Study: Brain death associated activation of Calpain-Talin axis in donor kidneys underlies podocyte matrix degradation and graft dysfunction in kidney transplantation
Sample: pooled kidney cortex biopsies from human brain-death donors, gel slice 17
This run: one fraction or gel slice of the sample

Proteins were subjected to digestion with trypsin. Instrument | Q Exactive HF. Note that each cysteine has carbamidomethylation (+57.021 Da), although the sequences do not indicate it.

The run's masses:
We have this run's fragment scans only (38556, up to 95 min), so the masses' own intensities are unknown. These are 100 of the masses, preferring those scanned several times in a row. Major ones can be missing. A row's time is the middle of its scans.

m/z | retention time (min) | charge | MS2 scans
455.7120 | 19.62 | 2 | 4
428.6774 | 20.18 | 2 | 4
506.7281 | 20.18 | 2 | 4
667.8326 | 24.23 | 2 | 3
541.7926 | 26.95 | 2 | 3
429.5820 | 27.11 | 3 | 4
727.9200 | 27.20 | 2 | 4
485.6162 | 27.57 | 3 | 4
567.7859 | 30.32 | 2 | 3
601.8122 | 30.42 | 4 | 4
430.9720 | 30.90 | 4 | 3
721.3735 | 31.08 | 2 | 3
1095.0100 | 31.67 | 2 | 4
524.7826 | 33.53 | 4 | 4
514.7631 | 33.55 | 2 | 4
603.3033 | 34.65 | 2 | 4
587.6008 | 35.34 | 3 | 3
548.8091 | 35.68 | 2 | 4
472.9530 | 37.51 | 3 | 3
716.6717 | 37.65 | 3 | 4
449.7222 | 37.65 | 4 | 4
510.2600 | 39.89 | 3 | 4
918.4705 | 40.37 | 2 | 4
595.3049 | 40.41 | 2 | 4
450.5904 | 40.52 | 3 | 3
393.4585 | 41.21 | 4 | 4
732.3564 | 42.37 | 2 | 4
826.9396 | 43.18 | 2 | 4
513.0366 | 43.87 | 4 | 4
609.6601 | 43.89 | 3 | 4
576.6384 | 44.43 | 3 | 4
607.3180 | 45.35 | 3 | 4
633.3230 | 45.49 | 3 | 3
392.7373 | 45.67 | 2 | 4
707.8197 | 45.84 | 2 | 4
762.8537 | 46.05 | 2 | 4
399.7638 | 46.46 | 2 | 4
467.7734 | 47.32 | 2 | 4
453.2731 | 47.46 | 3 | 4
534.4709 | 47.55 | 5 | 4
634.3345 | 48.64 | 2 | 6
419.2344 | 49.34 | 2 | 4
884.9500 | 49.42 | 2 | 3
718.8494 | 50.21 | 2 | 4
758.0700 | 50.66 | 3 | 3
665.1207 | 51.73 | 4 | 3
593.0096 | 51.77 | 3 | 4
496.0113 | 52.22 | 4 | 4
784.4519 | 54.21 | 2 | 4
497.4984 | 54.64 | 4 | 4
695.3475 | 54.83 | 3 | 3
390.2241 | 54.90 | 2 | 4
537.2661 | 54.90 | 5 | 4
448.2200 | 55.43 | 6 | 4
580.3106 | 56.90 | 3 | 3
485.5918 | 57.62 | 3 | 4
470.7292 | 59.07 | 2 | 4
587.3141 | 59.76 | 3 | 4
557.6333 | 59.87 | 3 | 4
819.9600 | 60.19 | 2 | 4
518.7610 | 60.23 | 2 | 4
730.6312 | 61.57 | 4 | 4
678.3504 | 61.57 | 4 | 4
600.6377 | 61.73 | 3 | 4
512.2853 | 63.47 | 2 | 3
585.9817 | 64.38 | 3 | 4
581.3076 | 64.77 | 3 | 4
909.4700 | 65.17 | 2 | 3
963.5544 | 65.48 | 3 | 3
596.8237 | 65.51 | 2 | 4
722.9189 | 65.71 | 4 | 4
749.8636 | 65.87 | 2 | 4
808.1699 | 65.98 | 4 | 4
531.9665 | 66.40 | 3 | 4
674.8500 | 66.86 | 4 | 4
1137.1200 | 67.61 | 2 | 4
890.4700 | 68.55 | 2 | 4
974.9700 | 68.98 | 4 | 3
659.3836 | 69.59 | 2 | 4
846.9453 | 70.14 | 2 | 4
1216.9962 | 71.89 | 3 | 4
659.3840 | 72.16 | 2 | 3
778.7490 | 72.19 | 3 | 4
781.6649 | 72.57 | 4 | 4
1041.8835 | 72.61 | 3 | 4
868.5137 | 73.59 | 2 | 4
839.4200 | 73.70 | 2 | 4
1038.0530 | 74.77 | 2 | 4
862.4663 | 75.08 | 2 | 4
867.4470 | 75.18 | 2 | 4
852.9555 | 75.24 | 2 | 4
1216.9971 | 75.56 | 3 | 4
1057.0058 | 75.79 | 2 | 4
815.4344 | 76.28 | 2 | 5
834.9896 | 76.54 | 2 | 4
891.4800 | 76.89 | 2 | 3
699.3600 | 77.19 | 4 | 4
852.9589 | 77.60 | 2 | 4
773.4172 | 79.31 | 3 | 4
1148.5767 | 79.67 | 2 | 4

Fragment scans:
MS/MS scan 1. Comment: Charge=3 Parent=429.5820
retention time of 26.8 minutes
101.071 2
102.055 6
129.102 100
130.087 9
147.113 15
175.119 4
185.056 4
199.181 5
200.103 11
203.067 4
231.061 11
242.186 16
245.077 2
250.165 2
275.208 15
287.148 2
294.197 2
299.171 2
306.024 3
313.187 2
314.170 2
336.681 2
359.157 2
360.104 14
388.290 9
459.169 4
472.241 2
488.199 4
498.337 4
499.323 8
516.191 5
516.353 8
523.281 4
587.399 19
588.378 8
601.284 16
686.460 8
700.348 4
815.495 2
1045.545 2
Marked peaks:
147.113	y1
275.208	y2
388.290	y3
516.353	y4
587.399	y5
294.197	y5(2+)
686.460	y6
815.495	y7
1045.545	y9
523.281	y9(2+)
242.186	b2
472.241	b4
601.284	b5
700.348	b6
129.102	y1-H2O
130.087	y1-NH3
498.337	y4-H2O
499.323	y4-NH3
250.165	y4-NH3(2+)
200.103	int. AQ
203.067	int. DD-CO
231.061	int. DD
245.077	int. DE
299.171	int. VAQ
313.187	int. AQL
359.157	int. KDD
360.104	int. DDE
459.169	int. DDEV
488.199	int. KDDE
101.071	immonium Q
102.055	immonium E
Top candidate: LKDDEVAQLKK
Probability correct: 99%

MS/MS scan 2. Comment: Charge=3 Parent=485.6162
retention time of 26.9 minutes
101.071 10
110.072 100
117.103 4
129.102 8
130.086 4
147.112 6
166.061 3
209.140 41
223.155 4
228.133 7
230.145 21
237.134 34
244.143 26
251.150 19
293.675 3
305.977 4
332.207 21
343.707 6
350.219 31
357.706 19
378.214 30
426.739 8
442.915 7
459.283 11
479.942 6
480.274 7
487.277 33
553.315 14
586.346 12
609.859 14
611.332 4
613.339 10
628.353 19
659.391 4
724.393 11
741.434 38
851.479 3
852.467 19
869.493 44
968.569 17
Marked peaks:
147.112	y1
628.353	y5
741.434	y6
869.493	y7
968.569	y8
553.315	y9(2+)
609.859	y10(2+)
659.391	y11(2+)
237.134	b2
350.219	b3
487.277	b4
244.143	b4(2+)
586.346	b5
293.675	b5(2+)
357.706	b6(2+)
129.102	y1-H2O
130.086	y1-NH3
611.332	y5-NH3
852.467	y7-NH3
426.739	y7-NH3(2+)
332.207	b3-H2O
209.140	a2
459.283	a4
479.942	parent-NH3(3+)
223.155	int. LH-CO
228.133	int. VQ
251.150	int. LH
101.071	immonium Q
110.072	immonium H
480.274	parent-NH3(3+) 13C
Top candidate: HVLHVQLNRPNK
Probability correct: 99%

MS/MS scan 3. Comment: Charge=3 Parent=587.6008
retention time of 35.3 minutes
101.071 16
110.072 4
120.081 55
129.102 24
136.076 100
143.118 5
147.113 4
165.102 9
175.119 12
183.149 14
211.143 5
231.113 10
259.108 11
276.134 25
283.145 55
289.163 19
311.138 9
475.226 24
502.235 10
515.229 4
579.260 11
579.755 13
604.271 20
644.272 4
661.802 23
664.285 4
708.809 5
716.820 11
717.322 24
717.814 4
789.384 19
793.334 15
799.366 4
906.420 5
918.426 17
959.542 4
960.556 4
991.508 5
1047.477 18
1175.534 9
Marked peaks:
175.119	y1
289.163	y2
475.226	y4
604.271	y5
789.384	y7
918.426	y8
1047.477	y9
1175.534	y10
661.802	y11(2+)
799.366	y13(2+)
311.138	b2
579.260	b9(2+)
515.229	y9-H2O(2+)
579.755	y10-NH3(2+)
716.820	y12-H2O(2+)
717.322	y12-NH3(2+)
283.145	a2
276.134	int. FQ
101.071	immonium Q
120.081	immonium F
136.076	immonium Y
Top candidate: YFQFQEEGKEGENR
Probability correct: 99%

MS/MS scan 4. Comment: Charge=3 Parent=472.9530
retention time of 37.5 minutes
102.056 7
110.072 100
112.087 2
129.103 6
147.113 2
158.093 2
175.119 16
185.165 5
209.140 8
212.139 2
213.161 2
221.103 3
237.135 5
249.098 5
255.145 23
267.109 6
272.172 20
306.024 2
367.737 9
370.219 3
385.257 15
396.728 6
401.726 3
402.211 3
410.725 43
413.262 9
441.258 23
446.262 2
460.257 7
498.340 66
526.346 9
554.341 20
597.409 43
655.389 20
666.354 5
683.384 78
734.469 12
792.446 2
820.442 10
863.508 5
Marked peaks:
175.119	y1
272.172	y2
385.257	y3
498.340	y4
597.409	y5
734.469	y6
367.737	y6(2+)
863.508	y7
370.219	b3
441.258	b4
554.341	b5
683.384	b6
820.442	b7
410.725	b7(2+)
460.257	b8(2+)
158.093	y1-NH3
255.145	y2-NH3
666.354	b6-NH3
402.211	b7-NH3(2+)
413.262	a4
526.346	a5
655.389	a6
792.446	a7
185.165	int. VI-CO
209.140	int. HV-CO
213.161	int. VI
237.135	int. HV
249.098	int. EH-H2O
267.109	int. EH
102.056	immonium E
110.072	immonium H
112.087	immonium R-NH3
Top candidate: RVNAIEHVIIPR
Probability correct: 99%

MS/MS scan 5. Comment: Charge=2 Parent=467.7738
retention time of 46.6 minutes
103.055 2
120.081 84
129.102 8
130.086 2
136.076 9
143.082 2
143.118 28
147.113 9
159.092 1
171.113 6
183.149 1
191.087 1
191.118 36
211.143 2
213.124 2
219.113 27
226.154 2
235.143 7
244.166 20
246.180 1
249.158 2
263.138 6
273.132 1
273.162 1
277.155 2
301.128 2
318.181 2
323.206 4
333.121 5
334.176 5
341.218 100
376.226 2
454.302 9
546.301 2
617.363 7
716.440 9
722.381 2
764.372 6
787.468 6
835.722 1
Marked peaks:
147.113	y1
244.166	y2
341.218	y3
454.302	y4
617.363	y5
716.440	y6
787.468	y7
219.113	b2
318.181	b3
129.102	y1-H2O
130.086	y1-NH3
226.154	y2-H2O
323.206	y3-H2O
191.118	a2
143.118	int. AV-CO
171.113	int. AV
183.149	int. LP-CO
211.143	int. LP
235.143	int. VY-CO
249.158	int. YL-CO
263.138	int. VY
277.155	int. YL
334.176	int. AVY
376.226	int. VYL
120.081	immonium F
136.076	immonium Y
Top candidate: FAVYLPPK
Probability correct: 99%

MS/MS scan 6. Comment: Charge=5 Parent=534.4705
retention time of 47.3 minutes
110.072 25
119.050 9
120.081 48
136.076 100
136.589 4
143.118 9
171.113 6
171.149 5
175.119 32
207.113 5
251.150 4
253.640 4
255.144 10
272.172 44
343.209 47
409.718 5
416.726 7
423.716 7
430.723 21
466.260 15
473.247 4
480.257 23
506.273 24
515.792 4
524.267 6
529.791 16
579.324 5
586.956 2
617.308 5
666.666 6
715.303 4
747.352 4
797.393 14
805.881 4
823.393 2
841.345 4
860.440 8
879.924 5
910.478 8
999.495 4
Marked peaks:
175.119	y1
272.172	y2
136.589	y2(2+)
343.209	y3
506.273	y4
253.640	y4(2+)
797.393	y7
910.478	y8
524.267	y9(2+)
617.308	y11(2+)
805.881	y14(2+)
171.113	b2
860.440	b8
430.723	b8(2+)
480.257	b9(2+)
529.791	b10(2+)
579.324	b11(2+)
879.924	b16(2+)
586.956	b16(3+)
255.144	y2-NH3
999.495	b19-H2O(2+)
143.118	a2
251.150	int. HL
110.072	immonium H
120.081	immonium F
136.076	immonium Y
Top candidate: LGISNHTHVVVYDGEHLGSFYAPR
Probability correct: 99%

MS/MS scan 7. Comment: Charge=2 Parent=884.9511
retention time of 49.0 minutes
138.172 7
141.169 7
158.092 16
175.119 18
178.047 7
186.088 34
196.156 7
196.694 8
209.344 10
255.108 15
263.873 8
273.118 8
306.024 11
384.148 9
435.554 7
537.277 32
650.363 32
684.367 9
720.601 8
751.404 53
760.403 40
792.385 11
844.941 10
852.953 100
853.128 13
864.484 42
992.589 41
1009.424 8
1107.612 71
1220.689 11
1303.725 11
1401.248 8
Marked peaks:
175.119	y1
537.277	y4
650.363	y5
751.404	y6
864.484	y7
992.589	y8
1107.612	y9
1220.689	y10
684.367	y11(2+)
186.088	b2
273.118	b3
1303.725	y11-CH4SO
255.108	b3-H2O
384.148	b4-H2O
158.092	a2
852.953	parent-CH4SO(2+)
Top candidate: NASEM[+15.9949]IDKLTLTFNR
Probability correct: 99%

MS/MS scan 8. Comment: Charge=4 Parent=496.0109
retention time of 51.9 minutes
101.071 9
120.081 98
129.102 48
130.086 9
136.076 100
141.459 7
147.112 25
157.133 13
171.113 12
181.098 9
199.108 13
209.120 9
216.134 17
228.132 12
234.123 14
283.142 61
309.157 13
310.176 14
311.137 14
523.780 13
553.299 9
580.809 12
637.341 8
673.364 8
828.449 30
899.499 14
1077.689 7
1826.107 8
Marked peaks:
147.112	y1
310.176	y2
553.299	y4
828.449	y6
899.499	y7
523.780	y8(2+)
580.809	y9(2+)
637.341	y10(2+)
311.137	b2
129.102	y1-H2O
130.086	y1-NH3
283.142	a2
171.113	int. PT-CO
181.098	int. PT-H2O
199.108	int. PT
228.132	int. LN
101.071	immonium Q
120.081	immonium F
136.076	immonium Y
Top candidate: YFPTQALNFAFKDKYK
Probability correct: 99%

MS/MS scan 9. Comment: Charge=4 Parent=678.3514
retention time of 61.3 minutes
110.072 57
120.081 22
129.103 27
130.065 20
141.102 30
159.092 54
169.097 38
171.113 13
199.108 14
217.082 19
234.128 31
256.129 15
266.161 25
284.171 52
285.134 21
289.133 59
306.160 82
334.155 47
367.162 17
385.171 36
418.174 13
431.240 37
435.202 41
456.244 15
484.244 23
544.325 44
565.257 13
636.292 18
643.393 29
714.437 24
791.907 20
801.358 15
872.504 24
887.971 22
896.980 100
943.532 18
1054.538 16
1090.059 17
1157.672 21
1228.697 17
Marked peaks:
284.171	y2
431.240	y3
544.325	y4
643.393	y5
714.437	y6
872.504	y8
943.532	y9
1157.672	y11
1228.697	y12
791.907	y15(2+)
896.980	y17(2+)
1054.538	y20(2+)
1090.059	y21(2+)
334.155	b2
435.202	b3
129.103	y1-H2O
266.161	y2-H2O
887.971	y17-H2O(2+)
801.358	b7-H2O
306.160	a2
141.102	int. PA-CO
169.097	int. PA
171.113	int. AV
199.108	int. TP
217.082	int. SE
256.129	int. PAS
285.134	int. FH
385.171	int. PASE
565.257	int. PLCGH
636.292	int. PLCGHA
110.072	immonium H
120.081	immonium F
159.092	immonium W
Top candidate: WFTPASEVPLCGHATLASAAVLFHK
Probability correct: 99%

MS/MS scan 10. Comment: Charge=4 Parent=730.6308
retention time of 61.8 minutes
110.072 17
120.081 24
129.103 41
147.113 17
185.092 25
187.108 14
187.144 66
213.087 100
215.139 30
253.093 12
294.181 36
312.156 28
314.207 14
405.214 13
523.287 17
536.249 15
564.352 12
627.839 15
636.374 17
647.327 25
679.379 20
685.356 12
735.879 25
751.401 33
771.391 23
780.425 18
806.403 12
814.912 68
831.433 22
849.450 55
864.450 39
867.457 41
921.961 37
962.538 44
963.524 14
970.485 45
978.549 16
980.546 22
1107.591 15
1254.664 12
Marked peaks:
147.113	y1
294.181	y2
523.287	y4
636.374	y5
751.401	y6
1107.591	y9
1254.664	y10
627.839	y10(2+)
685.356	y11(2+)
735.879	y12(2+)
771.391	y13(2+)
814.912	y14(2+)
864.450	y15(2+)
921.961	y16(2+)
970.485	y17(2+)
647.327	y17(3+)
215.139	b2
314.207	b3
564.352	b5
679.379	b6
780.425	b7
867.457	b8
980.546	b9
129.103	y1-H2O
405.214	y3-NH3
806.403	y14-NH3(2+)
849.450	b8-H2O
962.538	b9-H2O
187.144	a2
185.092	int. PD-CO
187.108	int. VS
213.087	int. PD
253.093	int. HD
312.156	int. PDV
110.072	immonium H
120.081	immonium F
Top candidate: TIVLHDTSLPDVSATDFEKVDLTQFK
Probability correct: 99%

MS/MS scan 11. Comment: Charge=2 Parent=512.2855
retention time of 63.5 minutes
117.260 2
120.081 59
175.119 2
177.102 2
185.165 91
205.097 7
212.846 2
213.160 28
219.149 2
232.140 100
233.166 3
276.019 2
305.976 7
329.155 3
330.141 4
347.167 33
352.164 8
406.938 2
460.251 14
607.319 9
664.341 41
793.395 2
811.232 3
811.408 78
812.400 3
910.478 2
Marked peaks:
175.119	y1
232.140	y2
347.167	y3
460.251	y4
607.319	y5
664.341	y6
811.408	y7
910.478	y8
213.160	b2
329.155	y3-H2O
330.141	y3-NH3
185.165	a2
177.102	int. FG-CO
205.097	int. FG
352.164	int. FGF
120.081	immonium F
Top candidate: LVFGFLN[+0.9840]GR
Probability correct: 99%

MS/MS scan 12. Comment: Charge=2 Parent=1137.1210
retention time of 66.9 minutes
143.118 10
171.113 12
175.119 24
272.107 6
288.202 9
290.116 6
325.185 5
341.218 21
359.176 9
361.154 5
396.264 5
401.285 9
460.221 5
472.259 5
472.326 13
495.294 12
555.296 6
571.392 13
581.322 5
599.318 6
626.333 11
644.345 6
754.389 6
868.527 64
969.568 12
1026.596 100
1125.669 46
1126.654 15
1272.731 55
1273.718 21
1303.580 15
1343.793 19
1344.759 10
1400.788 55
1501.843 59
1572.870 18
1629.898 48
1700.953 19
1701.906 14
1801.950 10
Marked peaks:
175.119	y1
288.202	y2
401.285	y3
472.326	y4
571.392	y5
868.527	y8
969.568	y9
1026.596	y10
1125.669	y11
1272.731	y12
1400.788	y14
1501.843	y15
1572.870	y16
1629.898	y17
1700.953	y18
171.113	b2
341.218	b4
472.259	b5
644.345	b7
555.296	b6-H2O
626.333	b7-H2O
754.389	b9-H2O
143.118	a2
272.107	int. GMT-H2O
290.116	int. GMT
361.154	int. GMTA
Top candidate: AVIGMTAGATGAFVGTPAEVALIR
Probability correct: 99%

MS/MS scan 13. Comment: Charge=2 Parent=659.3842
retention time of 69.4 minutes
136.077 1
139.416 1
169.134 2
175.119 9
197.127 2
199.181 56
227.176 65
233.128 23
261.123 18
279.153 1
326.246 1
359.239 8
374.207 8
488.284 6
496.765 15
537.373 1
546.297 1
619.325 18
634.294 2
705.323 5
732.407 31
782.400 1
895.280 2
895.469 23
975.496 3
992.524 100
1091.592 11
Marked peaks:
175.119	y1
359.239	y3
488.284	y4
619.325	y5
732.407	y6
895.469	y7
992.524	y8
496.765	y8(2+)
1091.592	y9
546.297	y9(2+)
227.176	b2
326.246	b3
975.496	y8-NH3
199.181	a2
169.134	int. VP-CO
197.127	int. VP
233.128	int. PY-CO
261.123	int. PY
374.207	int. PYL
634.294	int. PYLME
705.323	int. PYLMEA
136.077	immonium Y
Top candidate: LLVPYLMEAIR
Probability correct: 99%

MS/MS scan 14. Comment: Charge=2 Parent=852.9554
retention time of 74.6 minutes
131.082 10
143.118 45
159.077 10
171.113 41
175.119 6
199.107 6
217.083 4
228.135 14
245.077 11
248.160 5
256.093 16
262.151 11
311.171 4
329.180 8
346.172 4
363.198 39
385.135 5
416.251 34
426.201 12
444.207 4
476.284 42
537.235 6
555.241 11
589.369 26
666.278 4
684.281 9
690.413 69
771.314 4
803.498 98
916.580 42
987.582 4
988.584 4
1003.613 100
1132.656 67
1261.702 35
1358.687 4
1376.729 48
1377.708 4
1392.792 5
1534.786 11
Marked peaks:
175.119	y1
262.151	y2
363.198	y3
476.284	y4
589.369	y5
690.413	y6
803.498	y7
916.580	y8
1003.613	y9
1132.656	y10
1261.702	y11
1376.729	y12
1534.786	y14
171.113	b2
228.135	b3
329.180	b4
444.207	b5
346.172	y3-NH3
311.171	b4-H2O
426.201	b5-H2O
555.241	b6-H2O
684.281	b7-H2O
771.314	b8-H2O
143.118	a2
131.082	int. GT-CO
159.077	int. GT
217.083	int. TD
245.077	int. DE
Top candidate: GLGTDEESILTLLTSR
Probability correct: 99%

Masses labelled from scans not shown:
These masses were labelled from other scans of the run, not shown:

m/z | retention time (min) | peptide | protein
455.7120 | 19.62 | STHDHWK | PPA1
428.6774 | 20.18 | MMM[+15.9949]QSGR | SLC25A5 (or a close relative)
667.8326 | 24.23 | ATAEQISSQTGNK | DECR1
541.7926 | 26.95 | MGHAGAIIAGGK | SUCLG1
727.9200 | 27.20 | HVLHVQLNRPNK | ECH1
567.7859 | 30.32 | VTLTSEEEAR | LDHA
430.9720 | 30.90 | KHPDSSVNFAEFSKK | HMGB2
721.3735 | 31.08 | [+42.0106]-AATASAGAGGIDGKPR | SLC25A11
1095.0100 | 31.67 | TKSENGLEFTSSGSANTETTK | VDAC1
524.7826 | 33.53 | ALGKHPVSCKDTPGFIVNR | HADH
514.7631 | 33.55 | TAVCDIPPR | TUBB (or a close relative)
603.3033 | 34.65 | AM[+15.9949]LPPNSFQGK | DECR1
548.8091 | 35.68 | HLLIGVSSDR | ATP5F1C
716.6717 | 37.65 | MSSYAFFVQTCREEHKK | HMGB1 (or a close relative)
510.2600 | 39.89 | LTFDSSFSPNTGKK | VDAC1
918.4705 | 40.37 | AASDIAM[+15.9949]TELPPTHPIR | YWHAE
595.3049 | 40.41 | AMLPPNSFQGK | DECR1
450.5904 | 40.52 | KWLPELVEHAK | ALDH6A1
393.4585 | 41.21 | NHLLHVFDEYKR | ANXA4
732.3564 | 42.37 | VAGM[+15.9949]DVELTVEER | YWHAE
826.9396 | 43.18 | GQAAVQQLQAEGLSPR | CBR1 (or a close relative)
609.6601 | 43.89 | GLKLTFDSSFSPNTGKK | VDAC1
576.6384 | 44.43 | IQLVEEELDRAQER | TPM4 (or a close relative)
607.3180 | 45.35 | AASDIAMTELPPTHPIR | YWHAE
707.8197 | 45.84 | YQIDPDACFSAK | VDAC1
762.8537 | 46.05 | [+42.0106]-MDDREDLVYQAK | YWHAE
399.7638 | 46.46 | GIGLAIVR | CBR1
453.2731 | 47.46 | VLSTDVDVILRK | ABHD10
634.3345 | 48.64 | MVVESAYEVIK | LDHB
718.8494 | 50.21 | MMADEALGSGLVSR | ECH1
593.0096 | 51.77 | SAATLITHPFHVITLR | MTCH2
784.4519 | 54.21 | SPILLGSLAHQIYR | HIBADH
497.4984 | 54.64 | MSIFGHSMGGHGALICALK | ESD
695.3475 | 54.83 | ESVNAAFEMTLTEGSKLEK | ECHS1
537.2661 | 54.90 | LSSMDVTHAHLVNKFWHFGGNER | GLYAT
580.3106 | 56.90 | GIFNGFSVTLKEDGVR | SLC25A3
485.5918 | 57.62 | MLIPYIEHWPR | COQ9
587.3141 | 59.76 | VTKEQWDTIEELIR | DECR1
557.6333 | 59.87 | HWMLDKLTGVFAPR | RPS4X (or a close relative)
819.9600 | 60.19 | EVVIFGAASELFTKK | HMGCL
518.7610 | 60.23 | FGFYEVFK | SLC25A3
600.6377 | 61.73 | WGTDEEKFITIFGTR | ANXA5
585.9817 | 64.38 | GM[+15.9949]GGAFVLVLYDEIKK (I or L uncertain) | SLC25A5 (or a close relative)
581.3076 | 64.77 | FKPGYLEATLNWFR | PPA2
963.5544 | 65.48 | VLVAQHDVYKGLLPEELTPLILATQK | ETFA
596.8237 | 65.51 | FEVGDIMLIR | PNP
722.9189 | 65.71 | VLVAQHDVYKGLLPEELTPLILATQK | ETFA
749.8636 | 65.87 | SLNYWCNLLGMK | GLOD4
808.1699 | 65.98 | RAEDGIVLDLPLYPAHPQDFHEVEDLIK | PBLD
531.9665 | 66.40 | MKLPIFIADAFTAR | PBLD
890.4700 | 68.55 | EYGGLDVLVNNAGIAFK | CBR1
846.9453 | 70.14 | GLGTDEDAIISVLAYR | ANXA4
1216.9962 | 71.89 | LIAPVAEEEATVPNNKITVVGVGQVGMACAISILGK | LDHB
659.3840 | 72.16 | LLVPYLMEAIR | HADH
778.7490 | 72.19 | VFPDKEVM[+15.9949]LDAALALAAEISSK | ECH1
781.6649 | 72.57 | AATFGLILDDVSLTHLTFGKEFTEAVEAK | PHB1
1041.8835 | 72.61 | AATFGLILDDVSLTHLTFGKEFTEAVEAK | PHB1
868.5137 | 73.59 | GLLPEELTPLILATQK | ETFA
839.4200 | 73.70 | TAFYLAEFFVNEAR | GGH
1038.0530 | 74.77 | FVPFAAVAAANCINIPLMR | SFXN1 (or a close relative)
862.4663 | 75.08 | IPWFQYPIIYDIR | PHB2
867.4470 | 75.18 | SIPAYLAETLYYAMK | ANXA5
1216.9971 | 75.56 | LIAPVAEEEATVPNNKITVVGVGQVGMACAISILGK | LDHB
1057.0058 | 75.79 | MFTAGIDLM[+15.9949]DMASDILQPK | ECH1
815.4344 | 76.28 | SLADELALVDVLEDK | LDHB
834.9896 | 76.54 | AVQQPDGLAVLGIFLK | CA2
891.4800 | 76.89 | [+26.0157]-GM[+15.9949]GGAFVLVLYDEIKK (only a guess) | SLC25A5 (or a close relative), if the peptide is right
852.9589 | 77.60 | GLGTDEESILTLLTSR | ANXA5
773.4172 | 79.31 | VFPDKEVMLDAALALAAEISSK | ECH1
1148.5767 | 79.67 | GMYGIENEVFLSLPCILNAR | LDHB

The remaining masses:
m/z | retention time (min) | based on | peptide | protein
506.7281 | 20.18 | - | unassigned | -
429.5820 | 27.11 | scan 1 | LKDDEVAQLKK | LDHB
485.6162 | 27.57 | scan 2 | HVLHVQLNRPNK | ECH1
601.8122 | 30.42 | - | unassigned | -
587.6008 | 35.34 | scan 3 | YFQFQEEGKEGENR | ARPC2
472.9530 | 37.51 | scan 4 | RVNAIEHVIIPR | ATP6V1D
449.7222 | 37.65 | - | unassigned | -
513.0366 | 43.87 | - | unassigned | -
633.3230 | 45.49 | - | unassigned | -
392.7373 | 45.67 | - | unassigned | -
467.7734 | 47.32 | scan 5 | FAVYLPPK | ESD
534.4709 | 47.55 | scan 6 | LGISNHTHVVVYDGEHLGSFYAPR | TST
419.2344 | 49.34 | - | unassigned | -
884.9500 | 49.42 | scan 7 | NASEM[+15.9949]IDKLTLTFNR | ATP5F1C
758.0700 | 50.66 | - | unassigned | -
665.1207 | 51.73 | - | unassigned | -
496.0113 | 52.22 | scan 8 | YFPTQALNFAFKDKYK | SLC25A5 (or a close relative)
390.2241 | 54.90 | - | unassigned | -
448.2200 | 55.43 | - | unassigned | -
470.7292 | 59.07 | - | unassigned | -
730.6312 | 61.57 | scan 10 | TIVLHDTSLPDVSATDFEKVDLTQFK | KHK
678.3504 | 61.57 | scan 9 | WFTPASEVPLCGHATLASAAVLFHK | PBLD
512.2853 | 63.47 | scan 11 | LVFGFLN[+0.9840]GR | PNP
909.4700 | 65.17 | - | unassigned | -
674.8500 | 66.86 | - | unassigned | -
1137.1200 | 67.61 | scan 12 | AVIGMTAGATGAFVGTPAEVALIR | SLC25A11
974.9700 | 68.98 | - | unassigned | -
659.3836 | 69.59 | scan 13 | LLVPYLMEAIR | HADH
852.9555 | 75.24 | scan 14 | GLGTDEESILTLLTSR | ANXA5
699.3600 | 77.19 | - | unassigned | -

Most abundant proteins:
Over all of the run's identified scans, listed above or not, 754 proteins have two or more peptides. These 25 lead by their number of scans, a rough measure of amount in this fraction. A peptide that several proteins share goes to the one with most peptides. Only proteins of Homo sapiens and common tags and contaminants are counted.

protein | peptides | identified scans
L-lactate dehydrogenase B chain (LDHB, P07195) | 35 | 205
ADP/ATP translocase 2 (SLC25A5, P05141) | 42 | 177
Delta(3,5)-Delta(2,4)-dienoyl-CoA isomerase, mitochondrial (ECH1, Q13011) | 30 | 177
Non-selective voltage-gated ion channel VDAC1 (VDAC1, P21796) | 28 | 130
14-3-3 protein epsilon (YWHAE, P62258) | 26 | 118
Ketohexokinase (KHK, P50053) | 30 | 98
Purine nucleoside phosphorylase (PNP, P00491) | 26 | 91
2,4-dienoyl-CoA reductase [(3E)-enoyl-CoA-producing], mitochondrial (DECR1, Q16698) | 34 | 90
Phenazine biosynthesis-like domain-containing protein (PBLD, P30039) | 22 | 86
Annexin A5 (ANXA5, P08758) | 35 | 85
Tropomyosin alpha-4 chain (TPM4, P67936) | 39 | 84
3-hydroxyisobutyrate dehydrogenase, mitochondrial (HIBADH, P31937) | 24 | 81
Glycine N-acyltransferase (GLYAT, Q6IB77) | 18 | 80
Carbonyl reductase [NADPH] 1 (CBR1, P16152) | 26 | 79
Thiosulfate sulfurtransferase (TST, Q16762) | 24 | 77
Actin, cytoplasmic 2 (ACTG1, P63261) | 31 | 76
High mobility group protein B1 (HMGB1, P09429) | 28 | 76
Prohibitin 1 (PHB1, P35232) | 29 | 75
Hydroxyacyl-coenzyme A dehydrogenase, mitochondrial (HADH, Q16836) | 26 | 75
Electron transfer flavoprotein subunit alpha, mitochondrial (ETFA, P13804) | 30 | 74
Annexin A4 (ANXA4, P09525) | 38 | 72
Malate dehydrogenase, mitochondrial (MDH2, P40926) | 29 | 70
Succinate--CoA ligase [ADP/GDP-forming] subunit alpha, mitochondrial (SUCLG1, P53597) | 22 | 70
Solute carrier family 25 member 3 (SLC25A3, Q00325) | 26 | 66
ATP synthase F(1) complex subunit gamma, mitochondrial (ATP5F1C, P36542) | 23 | 66